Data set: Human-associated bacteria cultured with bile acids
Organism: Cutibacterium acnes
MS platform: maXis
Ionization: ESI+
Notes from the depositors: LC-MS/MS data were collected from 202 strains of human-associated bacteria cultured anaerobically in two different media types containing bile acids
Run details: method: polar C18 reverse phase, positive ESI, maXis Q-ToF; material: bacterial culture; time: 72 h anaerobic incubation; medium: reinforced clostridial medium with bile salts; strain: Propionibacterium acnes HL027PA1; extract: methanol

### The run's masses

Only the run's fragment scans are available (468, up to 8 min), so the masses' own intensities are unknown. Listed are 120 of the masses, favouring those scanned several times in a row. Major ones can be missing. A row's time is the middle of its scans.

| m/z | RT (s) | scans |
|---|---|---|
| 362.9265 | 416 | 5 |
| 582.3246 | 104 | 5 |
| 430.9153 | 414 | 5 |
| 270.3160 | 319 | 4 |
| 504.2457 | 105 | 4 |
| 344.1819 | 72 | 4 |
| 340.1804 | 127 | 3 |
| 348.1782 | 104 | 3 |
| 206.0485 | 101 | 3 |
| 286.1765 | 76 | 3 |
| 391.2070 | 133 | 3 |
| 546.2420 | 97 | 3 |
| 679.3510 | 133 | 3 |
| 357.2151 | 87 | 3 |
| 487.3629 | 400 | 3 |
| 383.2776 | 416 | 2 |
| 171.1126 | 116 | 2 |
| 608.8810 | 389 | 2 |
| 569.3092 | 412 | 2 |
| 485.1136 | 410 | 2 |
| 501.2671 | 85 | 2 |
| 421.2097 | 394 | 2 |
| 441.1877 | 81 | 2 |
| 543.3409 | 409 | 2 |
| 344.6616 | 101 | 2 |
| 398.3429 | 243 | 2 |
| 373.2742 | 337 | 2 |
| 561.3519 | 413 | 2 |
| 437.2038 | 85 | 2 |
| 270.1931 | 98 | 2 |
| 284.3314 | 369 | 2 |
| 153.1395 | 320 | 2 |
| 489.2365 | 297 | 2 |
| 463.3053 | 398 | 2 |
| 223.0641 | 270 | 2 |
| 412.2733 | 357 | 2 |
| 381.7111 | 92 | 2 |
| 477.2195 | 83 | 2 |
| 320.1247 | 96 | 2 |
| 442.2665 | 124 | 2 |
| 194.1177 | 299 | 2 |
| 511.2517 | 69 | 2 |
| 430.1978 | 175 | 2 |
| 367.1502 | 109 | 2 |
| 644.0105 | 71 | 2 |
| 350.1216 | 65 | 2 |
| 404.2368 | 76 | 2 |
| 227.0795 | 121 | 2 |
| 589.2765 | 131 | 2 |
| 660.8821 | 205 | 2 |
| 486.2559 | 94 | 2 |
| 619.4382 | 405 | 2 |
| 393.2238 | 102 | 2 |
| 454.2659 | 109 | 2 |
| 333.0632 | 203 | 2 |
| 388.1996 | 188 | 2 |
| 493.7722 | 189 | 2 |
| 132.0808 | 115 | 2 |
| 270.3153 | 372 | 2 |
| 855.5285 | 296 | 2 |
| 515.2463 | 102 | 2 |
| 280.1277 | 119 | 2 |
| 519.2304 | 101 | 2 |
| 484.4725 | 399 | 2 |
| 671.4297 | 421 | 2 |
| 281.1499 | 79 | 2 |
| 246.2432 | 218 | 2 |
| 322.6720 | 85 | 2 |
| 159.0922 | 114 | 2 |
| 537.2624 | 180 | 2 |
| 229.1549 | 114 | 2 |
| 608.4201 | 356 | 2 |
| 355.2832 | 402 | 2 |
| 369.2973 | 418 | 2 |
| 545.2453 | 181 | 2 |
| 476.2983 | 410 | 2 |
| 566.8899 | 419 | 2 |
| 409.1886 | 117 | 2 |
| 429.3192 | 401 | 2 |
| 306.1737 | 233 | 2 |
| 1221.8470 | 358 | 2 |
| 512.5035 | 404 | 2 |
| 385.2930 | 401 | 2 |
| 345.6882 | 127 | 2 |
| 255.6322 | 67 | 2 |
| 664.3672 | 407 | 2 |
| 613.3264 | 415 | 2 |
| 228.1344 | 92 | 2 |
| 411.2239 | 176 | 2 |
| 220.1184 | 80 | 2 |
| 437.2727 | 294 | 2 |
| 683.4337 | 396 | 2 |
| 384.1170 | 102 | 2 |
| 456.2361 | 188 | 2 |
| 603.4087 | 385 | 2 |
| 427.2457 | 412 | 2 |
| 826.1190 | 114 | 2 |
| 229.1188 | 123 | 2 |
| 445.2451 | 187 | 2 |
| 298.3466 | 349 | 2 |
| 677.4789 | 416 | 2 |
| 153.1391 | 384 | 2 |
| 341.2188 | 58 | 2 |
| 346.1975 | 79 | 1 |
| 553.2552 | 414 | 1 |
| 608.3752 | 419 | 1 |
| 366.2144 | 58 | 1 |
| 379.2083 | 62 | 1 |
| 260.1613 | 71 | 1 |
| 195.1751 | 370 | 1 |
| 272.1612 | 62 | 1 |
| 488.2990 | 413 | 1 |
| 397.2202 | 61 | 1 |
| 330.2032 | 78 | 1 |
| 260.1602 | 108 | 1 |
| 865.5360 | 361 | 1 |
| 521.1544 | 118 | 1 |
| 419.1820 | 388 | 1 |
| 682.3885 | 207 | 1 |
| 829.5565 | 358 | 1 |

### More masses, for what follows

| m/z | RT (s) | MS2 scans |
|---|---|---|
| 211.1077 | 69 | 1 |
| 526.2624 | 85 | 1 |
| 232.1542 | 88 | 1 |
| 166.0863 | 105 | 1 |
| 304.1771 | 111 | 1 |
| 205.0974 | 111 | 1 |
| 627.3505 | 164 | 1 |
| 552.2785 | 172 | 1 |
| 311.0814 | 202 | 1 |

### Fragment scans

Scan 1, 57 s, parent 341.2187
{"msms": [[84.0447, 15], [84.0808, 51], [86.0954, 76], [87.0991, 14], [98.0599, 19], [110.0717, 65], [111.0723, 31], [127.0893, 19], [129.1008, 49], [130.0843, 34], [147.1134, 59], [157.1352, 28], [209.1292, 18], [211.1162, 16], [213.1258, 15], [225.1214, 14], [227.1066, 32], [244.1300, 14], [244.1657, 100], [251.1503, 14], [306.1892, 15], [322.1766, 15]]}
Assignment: Likely prolylprolyllysine, NCCCCC(NC(=O)C1CCCN1C(=O)C1CCCN1)C(=O)O or a close isomer (C16H28N4O4, [M+H]+). This scan alone may not settle the call. (p = 0.71).
Structure candidates for C16H28N4O4 [M+H]+, most likely first:
prolylprolyllysine, NCCCCC(NC(=O)C1CCCN1C(=O)C1CCCN1)C(=O)O: 0.32
other: 0.68
Peaks:
84.0447 = C4H6NO+
84.0808 = C5H10N+
86.0954 = C5H12N+
98.0599 = C5H8NO+
110.0717 = C5H8N3+
147.1134 = C6H15N2O2+
209.1292 = C11H17N2O2+
213.1258 = C13H15N3+•
227.1066 = C13H13N3O+•
244.1300 = C10H18N3O4+ (C6H11N lost)
244.1657 = C11H22N3O3+ (C5H7NO lost)
251.1503 = C12H19N4O2+ (C4H10O2 lost)

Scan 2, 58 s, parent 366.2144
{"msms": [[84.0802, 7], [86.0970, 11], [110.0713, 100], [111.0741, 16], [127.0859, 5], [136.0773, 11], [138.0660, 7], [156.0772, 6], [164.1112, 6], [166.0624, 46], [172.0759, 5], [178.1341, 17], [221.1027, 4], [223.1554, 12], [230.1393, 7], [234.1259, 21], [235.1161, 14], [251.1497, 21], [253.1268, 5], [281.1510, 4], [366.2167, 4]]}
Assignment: Tentatively CCC(C)C(N)C(=O)NC(Cc1cnc[nH]1)C(=O)N1CCCC1C(=O)O or a related isomer (C17H27N5O4, [M+H]+). (p = 0.52).
Peaks:
84.0802 = C5H10N+
86.0970 = C5H12N+
110.0713 = C5H8N3+
127.0859 = C6H11N2O+
138.0660 = C6H8N3O+
156.0772 = C6H10N3O2+
166.0624 = C9H10O3+•
172.0759 = C11H10NO+
178.1341 = C10H16N3+
221.1027 = C10H13N4O2+
223.1554 = C11H19N4O+
234.1259 = C14H18O3+•
251.1497 = C12H19N4O2+
281.1510 = C14H21N2O4+ (C3H7N3 lost)
366.2167 = C17H28N5O4+ (precursor)

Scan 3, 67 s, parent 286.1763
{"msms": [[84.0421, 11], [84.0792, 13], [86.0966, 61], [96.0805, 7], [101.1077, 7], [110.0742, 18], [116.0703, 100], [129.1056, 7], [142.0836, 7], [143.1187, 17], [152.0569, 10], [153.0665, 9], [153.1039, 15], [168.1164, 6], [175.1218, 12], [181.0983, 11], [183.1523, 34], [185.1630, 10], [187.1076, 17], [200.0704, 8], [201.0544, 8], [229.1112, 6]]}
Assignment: Ion C13H24N3O4+, likely [M+H]+ of C13H23N3O4; structure open. (p = 0.95). Likely class: Carboxylic acids and derivatives.
Structure candidates for C13H23N3O4 [M+H]+, most likely first:
CC(C)CC(N)C(=O)NCC(=O)N1CCCC1C(=O)O: 0.20
Ile-Gly-Pro, CCC(C)C(N)C(=O)NCC(=O)N1CCCC1C(=O)O: 0.14
Gly-Leu-Pro, CC(C)CC(NC(=O)CN)C(=O)N1CCCC1C(=O)O: 0.12
Gly-Ile-Pro, CCC(C)C(NC(=O)CN)C(=O)N1CCCC1C(=O)O: 0.09
other: 0.45
Peaks:
86.0966 = C5H12N+
96.0805 = C6H10N+
101.1077 = C5H13N2+
116.0703 = C5H10NO2+
143.1187 = C7H15N2O+
153.0665 = C7H9N2O2+
187.1076 = C8H15N2O3+ (C5H9NO lost)

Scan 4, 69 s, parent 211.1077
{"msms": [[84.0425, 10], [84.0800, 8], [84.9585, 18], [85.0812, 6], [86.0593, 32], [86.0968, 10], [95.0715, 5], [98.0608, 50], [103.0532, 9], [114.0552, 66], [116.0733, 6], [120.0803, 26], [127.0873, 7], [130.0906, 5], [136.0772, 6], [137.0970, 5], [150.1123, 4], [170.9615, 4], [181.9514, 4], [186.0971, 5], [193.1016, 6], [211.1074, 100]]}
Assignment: Tentatively Cyclic-Pro-hyp, O=C1C2CC(O)CN2C(=O)C2CCCN12 or a related isomer (C10H14N2O3, [M+H]+). (p = 0.58). Likely class: Carboxylic acids and derivatives.
Peaks:
84.0800 = C5H10N+
86.0593 = C4H8NO+
86.0968 = C5H12N+
98.0608 = C5H8NO+
103.0532 = C8H7+
114.0552 = C5H8NO2+ (C5H7NO lost)
120.0803 = C8H10N+ (C2H5NO3 lost)
127.0873 = C6H11N2O+ (C4H4O2 lost)
137.0970 = C9H13O+ (CH2N2O2 lost)
211.1074 = C10H15N2O3+ (precursor)

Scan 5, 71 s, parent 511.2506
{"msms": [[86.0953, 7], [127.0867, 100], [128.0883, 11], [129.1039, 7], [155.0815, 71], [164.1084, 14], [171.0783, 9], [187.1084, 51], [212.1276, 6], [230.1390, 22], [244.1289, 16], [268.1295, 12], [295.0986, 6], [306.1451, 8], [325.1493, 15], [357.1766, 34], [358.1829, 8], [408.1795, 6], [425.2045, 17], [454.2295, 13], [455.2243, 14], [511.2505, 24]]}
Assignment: Tentatively CC(NC(=O)C1CCCN1C(=O)CNC(=O)C1CC(O)CN1C(=O)C1CCCN1C(=O)CN)C(=O)O or a related isomer (C22H34N6O8, [M+H]+). (p = 0.69). Likely class: Polypeptides.
Peaks:
127.0867 = C6H11N2O+
155.0815 = C7H11N2O2+
187.1084 = C8H15N2O3+
212.1276 = C11H18NO3+
244.1289 = C10H18N3O4+
268.1295 = C12H18N3O4+
295.0986 = C7H15N6O7+
306.1451 = C15H20N3O4+
325.1493 = C14H21N4O5+
357.1766 = C15H25N4O6+
454.2295 = C20H32N5O7+ (C2H3NO lost)
455.2243 = C19H31N6O7+ (C3H4O lost)
511.2505 = C22H35N6O8+ (precursor)

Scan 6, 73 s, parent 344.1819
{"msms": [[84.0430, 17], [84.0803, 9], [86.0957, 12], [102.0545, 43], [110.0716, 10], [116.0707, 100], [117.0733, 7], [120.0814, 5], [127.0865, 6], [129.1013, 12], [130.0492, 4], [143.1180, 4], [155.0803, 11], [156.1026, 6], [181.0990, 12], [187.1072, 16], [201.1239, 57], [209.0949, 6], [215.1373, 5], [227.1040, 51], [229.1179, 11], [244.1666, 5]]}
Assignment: Ion C15H26N3O6+, likely [M+H]+ of C15H25N3O6; structure open. (p = 0.98). Likely class: Carboxylic acids and derivatives.
Structure candidates for C15H25N3O6 [M+H]+, most likely first:
Glu-Val-Pro, CC(C)C(NC(=O)C(N)CCC(=O)O)C(=O)N1CCCC1C(=O)O: 0.47
Val-Glu-Pro, CC(C)C(N)C(=O)NC(CCC(=O)O)C(=O)N1CCCC1C(=O)O: 0.03
other: 0.50
Peaks:
84.0803 = C5H10N+
86.0957 = C5H12N+
102.0545 = C4H8NO2+
110.0716 = C5H8N3+
116.0707 = C5H10NO2+
120.0814 = C8H10N+
127.0865 = C6H11N2O+
129.1013 = C6H13N2O+
130.0492 = C5H8NO3+
143.1180 = C7H15N2O+
156.1026 = C8H14NO2+
187.1072 = C8H15N2O3+
201.1239 = C9H17N2O3+
227.1040 = C13H13N3O+•
229.1179 = C10H17N2O4+

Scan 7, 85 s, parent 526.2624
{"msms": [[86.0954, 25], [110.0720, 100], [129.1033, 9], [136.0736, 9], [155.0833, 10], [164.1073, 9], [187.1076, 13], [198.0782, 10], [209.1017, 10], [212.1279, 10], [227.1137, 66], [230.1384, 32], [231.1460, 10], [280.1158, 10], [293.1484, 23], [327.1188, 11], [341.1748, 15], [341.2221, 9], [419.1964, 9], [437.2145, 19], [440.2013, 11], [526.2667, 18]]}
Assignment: Tentatively CC(C)CC(NC(=O)CNC(=O)C(N)CCC(=O)O)C(=O)NC(Cc1cnc[nH]1)C(=O)NC(C)C(=O)O or a related isomer (C22H35N7O8, [M+H]+). (p = 0.50). Likely class: Polypeptides.
Structure candidates for C22H35N7O8 [M+H]+, most likely first:
CC(C)CC(NC(=O)CNC(=O)C(N)CCC(=O)O)C(=O)NC(Cc1cnc[nH]1)C(=O)NC(C)C(=O)O: 0.12
other: 0.88
Peaks:
110.0720 = C5H8N3+
164.1073 = C10H14NO+
187.1076 = C8H15N2O3+
198.0782 = C10H8N5+
209.1017 = C8H17O6+
212.1279 = C11H18NO3+
230.1384 = C11H20NO4+
231.1460 = C9H19N4O3+
280.1158 = C10H14N7O3+
327.1188 = C14H19N2O7+
437.2145 = C19H29N6O6+ (C3H7NO2 lost)
526.2667 = C22H36N7O8+ (precursor)

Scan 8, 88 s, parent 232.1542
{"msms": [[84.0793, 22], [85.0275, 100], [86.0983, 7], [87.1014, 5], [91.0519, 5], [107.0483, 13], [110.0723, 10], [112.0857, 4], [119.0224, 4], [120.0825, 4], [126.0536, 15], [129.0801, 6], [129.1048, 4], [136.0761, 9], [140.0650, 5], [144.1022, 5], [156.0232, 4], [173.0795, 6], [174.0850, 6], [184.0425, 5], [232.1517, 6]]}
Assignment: Level 3: CAR 4:0 | C11H21NO4 | [M+H]+.
Peaks:
85.0275 = C4H5O2+
107.0483 = C7H7O+
136.0761 = C8H10NO+
144.1022 = C7H14NO2+ (C4H8O2 lost)
232.1517 = C11H22NO4+ (precursor)

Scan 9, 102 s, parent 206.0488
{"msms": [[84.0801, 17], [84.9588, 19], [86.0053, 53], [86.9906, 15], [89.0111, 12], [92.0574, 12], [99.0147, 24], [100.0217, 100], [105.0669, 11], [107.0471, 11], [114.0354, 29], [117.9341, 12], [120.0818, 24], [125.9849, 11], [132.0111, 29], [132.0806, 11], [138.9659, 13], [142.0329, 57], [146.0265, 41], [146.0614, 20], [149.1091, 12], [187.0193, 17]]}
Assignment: Ion C7H12NO4S+, likely [M+H]+ of C7H11NO4S; structure open. (p = 0.86). Likely class: Carboxylic acids and derivatives.
Structure candidates for C7H11NO4S [M+H]+, most likely first:
Telmesteine, CCOC(=O)N1CSCC1C(=O)O: 0.26
dimethyl 1,3-thiazolidine-2,4-dicarboxylate, COC(=O)C1CSC(C(=O)OC)N1: 0.04
other: 0.70
Peaks:
84.0801 = C5H10N+
86.0053 = C3H4NS+
86.9906 = C3H3OS+
100.0217 = C4H6NS+
125.9849 = CH4NO4S+ (C6H8 lost)
132.0111 = C4H6NO2S+ (C3H6O2 lost)
142.0329 = C6H8NOS+ (CH2O2 + H2O lost)
146.0265 = C5H8NO2S+ (C2H4O2 lost)

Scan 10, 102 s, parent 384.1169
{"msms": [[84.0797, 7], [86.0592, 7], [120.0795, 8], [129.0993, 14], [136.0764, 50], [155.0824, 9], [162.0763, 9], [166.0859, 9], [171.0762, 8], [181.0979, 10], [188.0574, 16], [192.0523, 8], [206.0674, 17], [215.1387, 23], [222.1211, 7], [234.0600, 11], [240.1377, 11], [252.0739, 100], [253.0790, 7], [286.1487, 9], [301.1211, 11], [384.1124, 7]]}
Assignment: [M+H]+ of C14H17N5O8, probably S-N6-succinyladenosine, O=C(O)CC(Nc1ncnc2c1ncn2C1OC(CO)C(O)C1O)C(=O)O. (p = 0.77). Likely class: Purine nucleosides.
Structure candidates for C14H17N5O8 [M+H]+, most likely first:
S-N6-succinyladenosine, O=C(O)CC(Nc1ncnc2c1ncn2C1OC(CO)C(O)C1O)C(=O)O: 0.77
other: 0.23
Peaks:
86.0592 = C4H8NO+
136.0764 = C8H10NO+
155.0824 = C7H11N2O2+
162.0763 = C6H12NO4+
166.0859 = C9H12NO2+
171.0762 = C7H11N2O3+
181.0979 = C9H13N2O2+
188.0574 = C8H6N5O+
192.0523 = C7H6N5O2+
206.0674 = C8H8N5O2+
234.0600 = C8H12NO7+
384.1124 = C14H18N5O8+ (precursor)

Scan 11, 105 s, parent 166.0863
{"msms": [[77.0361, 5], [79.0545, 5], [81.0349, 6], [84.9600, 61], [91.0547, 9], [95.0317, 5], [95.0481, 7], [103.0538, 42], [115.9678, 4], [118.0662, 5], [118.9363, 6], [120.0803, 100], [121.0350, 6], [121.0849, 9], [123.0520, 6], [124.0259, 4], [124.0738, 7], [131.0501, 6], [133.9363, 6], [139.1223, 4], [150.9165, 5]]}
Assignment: [M+H]+ of C9H11NO2, probably Phenylalanine, NC(Cc1ccccc1)C(=O)O. (p = 0.85). Likely class: Carboxylic acids and derivatives. This scan alone may not settle the call.
Structure candidates for C9H11NO2 [M+H]+, most likely first:
Phenylalanine, NC(Cc1ccccc1)C(=O)O: 0.85
other: 0.15
Peaks:
79.0545 = C6H7+ from *c1ccccc1
91.0547 = C7H7+ benzyl/tropylium
95.0481 = C6H7O+ (C3H5NO lost)
103.0538 = C8H7+ (CH5NO2 lost)
120.0803 = C8H10N+ phenylalanine immonium
131.0501 = C9H7O+ (H2O + NH3 lost)

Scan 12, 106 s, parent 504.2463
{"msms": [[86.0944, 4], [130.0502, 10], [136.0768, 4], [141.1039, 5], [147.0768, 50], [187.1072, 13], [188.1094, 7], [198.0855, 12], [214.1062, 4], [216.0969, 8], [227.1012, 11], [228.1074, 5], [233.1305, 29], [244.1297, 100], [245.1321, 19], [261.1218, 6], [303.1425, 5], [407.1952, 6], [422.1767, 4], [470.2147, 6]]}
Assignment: Ion C24H34N5O7+, likely [M+H]+ of C24H33N5O7; structure open. (p = 0.95). Likely class: Polypeptides.
Structure candidates for C24H33N5O7 [M+H]+, most likely first:
NC(=O)CCC(NC(=O)C1CCCN1C(=O)C(Cc1ccc(O)cc1)NC(=O)C1CCCN1)C(=O)O (in silico): 0.21
other: 0.79
Peaks:
130.0502 = C5H8NO3+
147.0768 = C5H11N2O3+
187.1072 = C8H15N2O3+
216.0969 = C8H14N3O4+
244.1297 = C10H18N3O4+

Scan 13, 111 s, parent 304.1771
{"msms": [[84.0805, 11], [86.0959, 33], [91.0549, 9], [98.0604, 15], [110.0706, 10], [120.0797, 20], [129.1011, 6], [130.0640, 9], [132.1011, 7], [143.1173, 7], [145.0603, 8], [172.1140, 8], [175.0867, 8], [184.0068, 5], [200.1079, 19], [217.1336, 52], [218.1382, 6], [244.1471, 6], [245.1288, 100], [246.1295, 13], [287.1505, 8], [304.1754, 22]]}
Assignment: Likely N=C(N)NCCCC1NC(=O)C(Cc2ccccc2)NC1=O or a close isomer (C15H21N5O2, [M+H]+). (p = 0.75). Likely class: Carboxylic acids and derivatives.
Peaks:
84.0805 = C5H10N+
86.0959 = C5H12N+
91.0549 = C7H7+
98.0604 = C5H8NO+
110.0706 = C5H8N3+
132.1011 = C6H14NO2+
143.1173 = C7H15N2O+
175.0867 = C10H11N2O+
200.1079 = C13H14NO+
217.1336 = C13H17N2O+ (C2H5N3O lost)
245.1288 = C14H17N2O2+ (CH5N3 lost)
287.1505 = C15H19N4O2+ (NH3 lost)
304.1754 = C15H22N5O2+ (precursor)

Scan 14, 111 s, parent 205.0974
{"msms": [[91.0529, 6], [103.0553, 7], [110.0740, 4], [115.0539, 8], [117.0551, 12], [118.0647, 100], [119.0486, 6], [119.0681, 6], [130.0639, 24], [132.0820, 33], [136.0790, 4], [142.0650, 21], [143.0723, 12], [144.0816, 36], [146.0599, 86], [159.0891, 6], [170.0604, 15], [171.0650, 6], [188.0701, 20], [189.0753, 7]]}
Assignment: Putatively Tryptophan (C11H12N2O2, [M+H]+): NC(Cc1c[nH]c2ccccc12)C(=O)O. Compound class: Indoles and derivatives.
Peaks:
115.0539 = C9H7+ (C2H6N2O2 lost)
118.0647 = C8H8N+ from *c1c[nH]c2ccccc12
142.0650 = C10H8N+ (CH5NO2 lost)
143.0723 = C10H9N+•
144.0816 = C10H10N+ (CH3NO2 lost)
146.0599 = C9H8NO+ (C2H5NO lost)
170.0604 = C11H8NO+ (H2O + NH3 lost)
188.0701 = C11H10NO2+ (NH3 lost)

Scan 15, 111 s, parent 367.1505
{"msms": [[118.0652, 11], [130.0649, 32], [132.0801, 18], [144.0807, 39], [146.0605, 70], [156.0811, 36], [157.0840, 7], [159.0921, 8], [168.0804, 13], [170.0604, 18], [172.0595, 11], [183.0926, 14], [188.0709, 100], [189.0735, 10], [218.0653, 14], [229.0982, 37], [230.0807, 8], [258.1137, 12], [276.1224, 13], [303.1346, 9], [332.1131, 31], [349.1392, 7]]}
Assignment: Formula C17H22N2O7, ion [M+H]+. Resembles 1-beta-D-Glucopyranosyl-L-tryptophan (NC(Cc1cn(C2OC(CO)C(O)C(O)C2O)c2ccccc12)C(=O)O) but not peak for peak; possibly an isomer. Compound class: Nucleosides, nucleotides, and analogues / Nucleoside and nucleotide analogues.
Peaks:
118.0652 = C8H8N+
130.0649 = C9H8N+
132.0801 = C9H10N+
144.0807 = C10H10N+
146.0605 = C9H8NO+
156.0811 = C11H10N+
159.0921 = C10H11N2+
168.0804 = C12H10N+
170.0604 = C11H8NO+
172.0595 = C7H10NO4+
183.0926 = C12H11N2+
188.0709 = C11H10NO2+
218.0653 = C8H12NO6+
229.0982 = C13H13N2O2+
230.0807 = C13H12NO3+
258.1137 = C15H16NO3+
276.1224 = C15H18NO4+ (C2H5NO3 lost)
303.1346 = C16H19N2O4+ (CH2O2 + H2O lost)
332.1131 = C17H18NO6+ (H2O + NH3 lost)

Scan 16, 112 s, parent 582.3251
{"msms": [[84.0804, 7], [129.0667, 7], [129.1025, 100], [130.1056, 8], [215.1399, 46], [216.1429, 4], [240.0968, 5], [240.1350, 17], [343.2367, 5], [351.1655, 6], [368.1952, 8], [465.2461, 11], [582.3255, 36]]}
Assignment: Ion C26H44N7O8+, likely [M+H]+ of C26H43N7O8; structure open. (p = 0.97). Likely class: Polypeptides.
Peaks:
84.0804 = C5H10N+
129.0667 = C5H9N2O2+
129.1025 = C6H13N2O+
215.1399 = C10H19N2O3+
240.0968 = C10H14N3O4+
240.1350 = C11H18N3O3+
351.1655 = C16H23N4O5+
582.3255 = C26H44N7O8+ (precursor)

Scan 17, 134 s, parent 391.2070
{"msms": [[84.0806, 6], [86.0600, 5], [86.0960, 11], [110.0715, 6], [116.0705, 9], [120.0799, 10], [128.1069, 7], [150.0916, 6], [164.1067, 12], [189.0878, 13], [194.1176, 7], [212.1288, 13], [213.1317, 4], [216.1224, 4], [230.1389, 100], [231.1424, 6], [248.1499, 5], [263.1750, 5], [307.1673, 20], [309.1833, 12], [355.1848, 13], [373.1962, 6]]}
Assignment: Ion C17H31N2O8+, likely [M+H]+ of C17H30N2O8; structure open. (p = 0.87). Likely class: Carboxylic acids and derivatives. This scan alone may not settle the call.
Structure candidates for C17H30N2O8 [M+H]+, most likely first:
CC(C)CC(NCC(=O)C(O)C(O)C(O)CO)C(=O)N1CCCC1C(=O)O (in silico): 0.16
other: 0.84
Peaks:
84.0806 = C5H10N+
86.0600 = C4H8NO+
86.0960 = C5H12N+
116.0705 = C5H10NO2+
120.0799 = C8H10N+
128.1069 = C7H14NO+
150.0916 = C9H12NO+
164.1067 = C10H14NO+
189.0878 = C7H13N2O4+
194.1176 = C11H16NO2+
212.1288 = C11H18NO3+
216.1224 = C10H18NO4+
230.1389 = C11H20NO4+
248.1499 = C11H22NO5+
263.1750 = C15H23N2O2+
355.1848 = C17H27N2O6+ (2 H2O lost)
373.1962 = C17H29N2O7+ (H2O lost)

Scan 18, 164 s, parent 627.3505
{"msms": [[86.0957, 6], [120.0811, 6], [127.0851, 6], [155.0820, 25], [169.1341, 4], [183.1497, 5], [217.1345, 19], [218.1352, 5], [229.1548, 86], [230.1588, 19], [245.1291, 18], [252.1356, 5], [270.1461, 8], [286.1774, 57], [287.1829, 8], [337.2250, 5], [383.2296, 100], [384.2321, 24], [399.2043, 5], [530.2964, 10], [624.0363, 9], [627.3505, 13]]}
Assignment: Likely Isoleucine, L-prolyl-phenylalanyl-prolylglycyl-prolyl-, CCC(C)C(NC(=O)C1CCCN1C(=O)CNC(=O)C1CCCN1C(=O)C(Cc1ccccc1)NC(=O)C1CCCN1)C(=O)O or a close isomer (C32H46N6O7, [M+H]+). (p = 0.70). Likely class: Polypeptides.
Peaks:
86.0957 = C5H12N+
120.0811 = C8H10N+
155.0820 = C7H11N2O2+
169.1341 = C9H17N2O+
183.1497 = C10H19N2O+
217.1345 = C13H17N2O+
229.1548 = C11H21N2O3+
245.1291 = C14H17N2O2+
383.2296 = C18H31N4O5+
530.2964 = C27H40N5O6+ (C5H7NO lost)
627.3505 = C32H47N6O7+ (precursor)

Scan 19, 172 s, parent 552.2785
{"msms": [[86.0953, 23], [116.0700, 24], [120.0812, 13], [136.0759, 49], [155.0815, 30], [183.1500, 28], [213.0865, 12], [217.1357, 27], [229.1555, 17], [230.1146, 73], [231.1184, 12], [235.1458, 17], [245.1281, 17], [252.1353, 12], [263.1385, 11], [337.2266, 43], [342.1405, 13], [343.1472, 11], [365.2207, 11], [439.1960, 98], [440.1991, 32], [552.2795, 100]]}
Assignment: Tentatively CCC(C)C(NC(=O)C1CCCN1C(=O)C(Cc1ccccc1)NC(=O)C1CCCN1C(=O)CN)C(=O)O or a related isomer (C27H39N5O6, [M+Na]+). (p = 0.51).
Structure candidates for C27H39N5O6 [M+Na]+, most likely first:
CCC(C)C(NC(=O)C1CCCN1C(=O)C(Cc1ccccc1)NC(=O)C1CCCN1C(=O)CN)C(=O)O: 0.11
CC(C)CC(NC(=O)C1CCCN1C(=O)C(Cc1ccccc1)NC(=O)C1CCCN1C(=O)CN)C(=O)O: 0.05
other: 0.84
Peaks:
116.0700 = C5H10NO2+
120.0812 = C8H10N+
136.0759 = C8H10NO+
155.0815 = C7H11N2O2+
183.1500 = C10H19N2O+
213.0865 = C9H13N2O4+
245.1281 = C14H17N2O2+
263.1385 = C14H19N2O3+
552.2795 = C27H39N5NaO6+ (precursor)

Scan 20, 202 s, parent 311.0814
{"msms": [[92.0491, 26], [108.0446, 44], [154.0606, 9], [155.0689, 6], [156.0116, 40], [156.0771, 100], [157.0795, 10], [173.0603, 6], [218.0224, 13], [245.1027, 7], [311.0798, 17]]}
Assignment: [M+H]+ of C12H14N4O4S, probably Sulfadimethoxine, COc1cc(NS(=O)(=O)c2ccc(N)cc2)nc(OC)n1. (p = 0.79). Likely class: Benzene and substituted derivatives.
Structure candidates for C12H14N4O4S [M+H]+, most likely first:
Sulfadimethoxine, COc1cc(NS(=O)(=O)c2ccc(N)cc2)nc(OC)n1: 0.79
sulphamoprine, COc1cc(OC)nc(NS(=O)(=O)c2ccc(N)cc2)n1: 0.09
Sulfadoxine, COc1ncnc(NS(=O)(=O)c2ccc(N)cc2)c1OC: 0.05
other: 0.07
Peaks:
92.0491 = C6H6N+ from *c1ccc(N)cc1
108.0446 = C6H6NO+
154.0606 = C6H8N3O2+ from *Nc1cc(OC)nc(OC)n1
156.0116 = C6H6NO2S+ from *S(=O)(=O)c1ccc(N)cc1
156.0771 = C6H10N3O2+ from *Nc1cc(OC)nc(OC)n1
218.0224 = C6H8N3O4S+ from *S(=O)(=O)Nc1cc(OC)nc(OC)n1
245.1027 = C12H13N4O2+ (H2O2S lost)
311.0798 = C12H15N4O4S+ (precursor)

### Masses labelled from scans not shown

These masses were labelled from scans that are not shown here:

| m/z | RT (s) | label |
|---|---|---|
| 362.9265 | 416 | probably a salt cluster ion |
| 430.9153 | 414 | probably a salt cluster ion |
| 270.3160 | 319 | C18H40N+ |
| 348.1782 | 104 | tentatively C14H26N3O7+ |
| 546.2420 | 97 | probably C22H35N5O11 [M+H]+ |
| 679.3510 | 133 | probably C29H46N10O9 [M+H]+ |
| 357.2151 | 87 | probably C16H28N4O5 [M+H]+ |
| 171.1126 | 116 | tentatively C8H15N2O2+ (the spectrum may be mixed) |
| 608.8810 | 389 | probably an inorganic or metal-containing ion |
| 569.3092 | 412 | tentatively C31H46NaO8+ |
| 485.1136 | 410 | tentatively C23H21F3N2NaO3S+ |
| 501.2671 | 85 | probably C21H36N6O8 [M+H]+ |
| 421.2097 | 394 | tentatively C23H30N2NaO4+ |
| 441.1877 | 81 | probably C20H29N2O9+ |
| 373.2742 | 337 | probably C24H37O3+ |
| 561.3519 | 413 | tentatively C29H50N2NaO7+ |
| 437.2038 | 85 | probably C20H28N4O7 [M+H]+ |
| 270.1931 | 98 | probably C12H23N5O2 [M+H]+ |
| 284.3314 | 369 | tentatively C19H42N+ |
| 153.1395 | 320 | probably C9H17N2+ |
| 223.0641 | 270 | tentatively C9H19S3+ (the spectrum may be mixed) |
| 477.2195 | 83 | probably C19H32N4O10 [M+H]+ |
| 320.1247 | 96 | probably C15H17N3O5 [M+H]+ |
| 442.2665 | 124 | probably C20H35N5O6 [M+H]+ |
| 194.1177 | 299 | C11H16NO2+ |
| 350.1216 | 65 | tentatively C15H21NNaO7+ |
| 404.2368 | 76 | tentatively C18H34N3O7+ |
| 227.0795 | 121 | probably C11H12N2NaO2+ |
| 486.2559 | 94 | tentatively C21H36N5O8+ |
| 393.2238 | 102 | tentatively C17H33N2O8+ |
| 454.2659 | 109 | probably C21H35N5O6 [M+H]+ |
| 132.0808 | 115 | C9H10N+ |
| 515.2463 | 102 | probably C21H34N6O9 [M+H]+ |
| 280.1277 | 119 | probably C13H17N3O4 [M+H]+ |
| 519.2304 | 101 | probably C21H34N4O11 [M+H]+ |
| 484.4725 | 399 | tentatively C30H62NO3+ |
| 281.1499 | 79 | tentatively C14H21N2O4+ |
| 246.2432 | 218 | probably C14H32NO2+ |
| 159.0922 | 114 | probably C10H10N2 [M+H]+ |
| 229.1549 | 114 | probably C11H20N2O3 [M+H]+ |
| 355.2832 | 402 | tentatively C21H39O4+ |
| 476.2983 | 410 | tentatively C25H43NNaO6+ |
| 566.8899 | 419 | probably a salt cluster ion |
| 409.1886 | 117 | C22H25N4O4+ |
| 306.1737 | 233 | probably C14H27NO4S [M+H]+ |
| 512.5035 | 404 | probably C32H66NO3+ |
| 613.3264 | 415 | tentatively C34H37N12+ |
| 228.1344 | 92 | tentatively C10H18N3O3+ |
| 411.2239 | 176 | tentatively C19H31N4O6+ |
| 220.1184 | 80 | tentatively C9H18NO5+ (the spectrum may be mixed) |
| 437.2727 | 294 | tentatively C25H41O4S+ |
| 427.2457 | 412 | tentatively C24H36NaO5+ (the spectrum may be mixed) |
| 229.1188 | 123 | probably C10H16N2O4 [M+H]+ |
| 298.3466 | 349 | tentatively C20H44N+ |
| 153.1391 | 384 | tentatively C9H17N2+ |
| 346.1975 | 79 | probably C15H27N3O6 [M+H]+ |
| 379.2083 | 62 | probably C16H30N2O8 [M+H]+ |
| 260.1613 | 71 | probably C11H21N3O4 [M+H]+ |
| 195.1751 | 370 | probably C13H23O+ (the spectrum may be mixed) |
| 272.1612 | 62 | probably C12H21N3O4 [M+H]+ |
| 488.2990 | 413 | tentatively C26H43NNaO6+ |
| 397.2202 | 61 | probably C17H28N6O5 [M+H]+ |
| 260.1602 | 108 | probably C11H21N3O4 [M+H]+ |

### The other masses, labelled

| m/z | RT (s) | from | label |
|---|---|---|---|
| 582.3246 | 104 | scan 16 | probably C26H43N7O8 [M+H]+ |
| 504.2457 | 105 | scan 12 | probably C24H33N5O7 [M+H]+ |
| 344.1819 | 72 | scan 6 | probably C15H25N3O6 [M+H]+ |
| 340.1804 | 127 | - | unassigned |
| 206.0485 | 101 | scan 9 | probably C7H11NO4S [M+H]+ |
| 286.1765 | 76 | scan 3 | probably C13H23N3O4 [M+H]+ |
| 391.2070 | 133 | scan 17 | probably C17H30N2O8 [M+H]+ |
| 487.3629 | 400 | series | likely an ethoxylated polymer, one of a series with steps of C2H4O |
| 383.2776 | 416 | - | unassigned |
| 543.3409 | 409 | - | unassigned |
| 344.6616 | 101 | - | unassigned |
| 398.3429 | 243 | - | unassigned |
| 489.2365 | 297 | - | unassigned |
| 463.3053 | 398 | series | likely an ethoxylated polymer, one of a series with steps of C2H4O |
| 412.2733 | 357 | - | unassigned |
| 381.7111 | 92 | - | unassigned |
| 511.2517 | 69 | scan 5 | tentatively CC(NC(=O)C1CCCN1C(=O)CNC(=O)C1CC(O)CN1C(=O)C1CCCN1C(=O)CN)C(=O)O or an isomer, C22H34N6O8 [M+H]+ |
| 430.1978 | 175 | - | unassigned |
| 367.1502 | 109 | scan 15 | tentatively 1-beta-D-Glucopyranosyl-L-tryptophan or an isomer, C17H22N2O7 [M+H]+ |
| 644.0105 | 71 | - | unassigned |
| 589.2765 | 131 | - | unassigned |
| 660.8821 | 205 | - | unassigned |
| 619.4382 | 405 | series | likely an ethoxylated polymer, one of a series with steps of C2H4O |
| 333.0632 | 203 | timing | probably [M+Na]+ of the molecule that gives 311.0814 (likely Sulfadimethoxine), often an added standard |
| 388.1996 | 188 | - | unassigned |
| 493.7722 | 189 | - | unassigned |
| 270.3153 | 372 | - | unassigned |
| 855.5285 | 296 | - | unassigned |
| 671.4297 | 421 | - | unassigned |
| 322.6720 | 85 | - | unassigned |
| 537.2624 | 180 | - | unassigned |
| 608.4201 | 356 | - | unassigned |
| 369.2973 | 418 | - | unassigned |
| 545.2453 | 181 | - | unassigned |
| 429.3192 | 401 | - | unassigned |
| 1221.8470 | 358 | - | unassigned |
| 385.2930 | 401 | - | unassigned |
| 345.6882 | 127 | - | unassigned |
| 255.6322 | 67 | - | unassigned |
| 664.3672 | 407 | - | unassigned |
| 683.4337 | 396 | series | likely an ethoxylated polymer, one of a series with steps of C2H4O |
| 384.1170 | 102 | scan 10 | likely S-N6-succinyladenosine, C14H17N5O8 [M+H]+ |
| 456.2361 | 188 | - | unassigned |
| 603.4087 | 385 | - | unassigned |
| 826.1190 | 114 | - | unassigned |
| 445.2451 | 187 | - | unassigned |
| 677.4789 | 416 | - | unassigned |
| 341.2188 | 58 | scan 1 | likely prolylprolyllysine or an isomer, C16H28N4O4 [M+H]+ |
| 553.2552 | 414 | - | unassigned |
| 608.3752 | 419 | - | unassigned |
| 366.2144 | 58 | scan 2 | tentatively CCC(C)C(N)C(=O)NC(Cc1cnc[nH]1)C(=O)N1CCCC1C(=O)O or an isomer, C17H27N5O4 [M+H]+ |
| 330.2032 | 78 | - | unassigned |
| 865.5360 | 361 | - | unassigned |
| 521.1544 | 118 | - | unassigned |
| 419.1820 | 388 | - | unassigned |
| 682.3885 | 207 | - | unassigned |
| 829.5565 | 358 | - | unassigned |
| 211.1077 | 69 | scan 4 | tentatively Cyclic-Pro-hyp or an isomer, C10H14N2O3 [M+H]+ |
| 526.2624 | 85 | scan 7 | tentatively CC(C)CC(NC(=O)CNC(=O)C(N)CCC(=O)O)C(=O)NC(Cc1cnc[nH]1)C(=O)NC(C)C(=O)O or an isomer, C22H35N7O8 [M+H]+ |
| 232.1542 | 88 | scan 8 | CAR 4:0, C11H21NO4 [M+H]+ |
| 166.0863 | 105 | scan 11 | likely Phenylalanine, C9H11NO2 [M+H]+ |
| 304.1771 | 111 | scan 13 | likely N=C(N)NCCCC1NC(=O)C(Cc2ccccc2)NC1=O or an isomer, C15H21N5O2 [M+H]+ |
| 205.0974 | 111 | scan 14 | putatively Tryptophan, C11H12N2O2 [M+H]+ |
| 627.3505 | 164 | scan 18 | likely Isoleucine, L-prolyl-phenylalanyl-prolylglycyl-prolyl- or an isomer, C32H46N6O7 [M+H]+ |
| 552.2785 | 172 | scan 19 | tentatively CCC(C)C(NC(=O)C1CCCN1C(=O)C(Cc1ccccc1)NC(=O)C1CCCN1C(=O)CN)C(=O)O or an isomer, C27H39N5O6 [M+Na]+ |
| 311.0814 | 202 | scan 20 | likely Sulfadimethoxine, C12H14N4O4S [M+H]+, often an added standard |

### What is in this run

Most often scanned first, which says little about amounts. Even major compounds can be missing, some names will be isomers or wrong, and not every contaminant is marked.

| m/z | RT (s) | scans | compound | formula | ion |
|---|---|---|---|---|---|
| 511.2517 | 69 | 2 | tentatively CC(NC(=O)C1CCCN1C(=O)CNC(=O)C1CC(O)CN1C(=O)C1CCCN1C(=O)CN)C(=O)O or an isomer | C22H34N6O8 | [M+H]+ |
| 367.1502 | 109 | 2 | tentatively 1-beta-D-Glucopyranosyl-L-tryptophan or an isomer | C17H22N2O7 | [M+H]+ |
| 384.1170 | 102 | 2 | likely S-N6-succinyladenosine | C14H17N5O8 | [M+H]+ |
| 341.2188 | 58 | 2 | likely prolylprolyllysine or an isomer | C16H28N4O4 | [M+H]+ |
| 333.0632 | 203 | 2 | likely Sulfadimethoxine, often an added standard | C12H14N4O4S | probably [M+Na]+ |
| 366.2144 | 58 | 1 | tentatively CCC(C)C(N)C(=O)NC(Cc1cnc[nH]1)C(=O)N1CCCC1C(=O)O or an isomer | C17H27N5O4 | [M+H]+ |
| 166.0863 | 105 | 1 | likely Phenylalanine | C9H11NO2 | [M+H]+ |
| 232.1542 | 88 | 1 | CAR 4:0 | C11H21NO4 | [M+H]+ |
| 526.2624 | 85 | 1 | tentatively CC(C)CC(NC(=O)CNC(=O)C(N)CCC(=O)O)C(=O)NC(Cc1cnc[nH]1)C(=O)NC(C)C(=O)O or an isomer | C22H35N7O8 | [M+H]+ |
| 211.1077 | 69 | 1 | tentatively Cyclic-Pro-hyp or an isomer | C10H14N2O3 | [M+H]+ |
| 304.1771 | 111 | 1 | likely N=C(N)NCCCC1NC(=O)C(Cc2ccccc2)NC1=O or an isomer | C15H21N5O2 | [M+H]+ |
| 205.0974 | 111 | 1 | putatively Tryptophan | C11H12N2O2 | [M+H]+ |
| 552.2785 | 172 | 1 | tentatively CCC(C)C(NC(=O)C1CCCN1C(=O)C(Cc1ccccc1)NC(=O)C1CCCN1C(=O)CN)C(=O)O or an isomer | C27H39N5O6 | [M+Na]+ |
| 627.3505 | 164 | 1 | likely Isoleucine, L-prolyl-phenylalanyl-prolylglycyl-prolyl- or an isomer | C32H46N6O7 | [M+H]+ |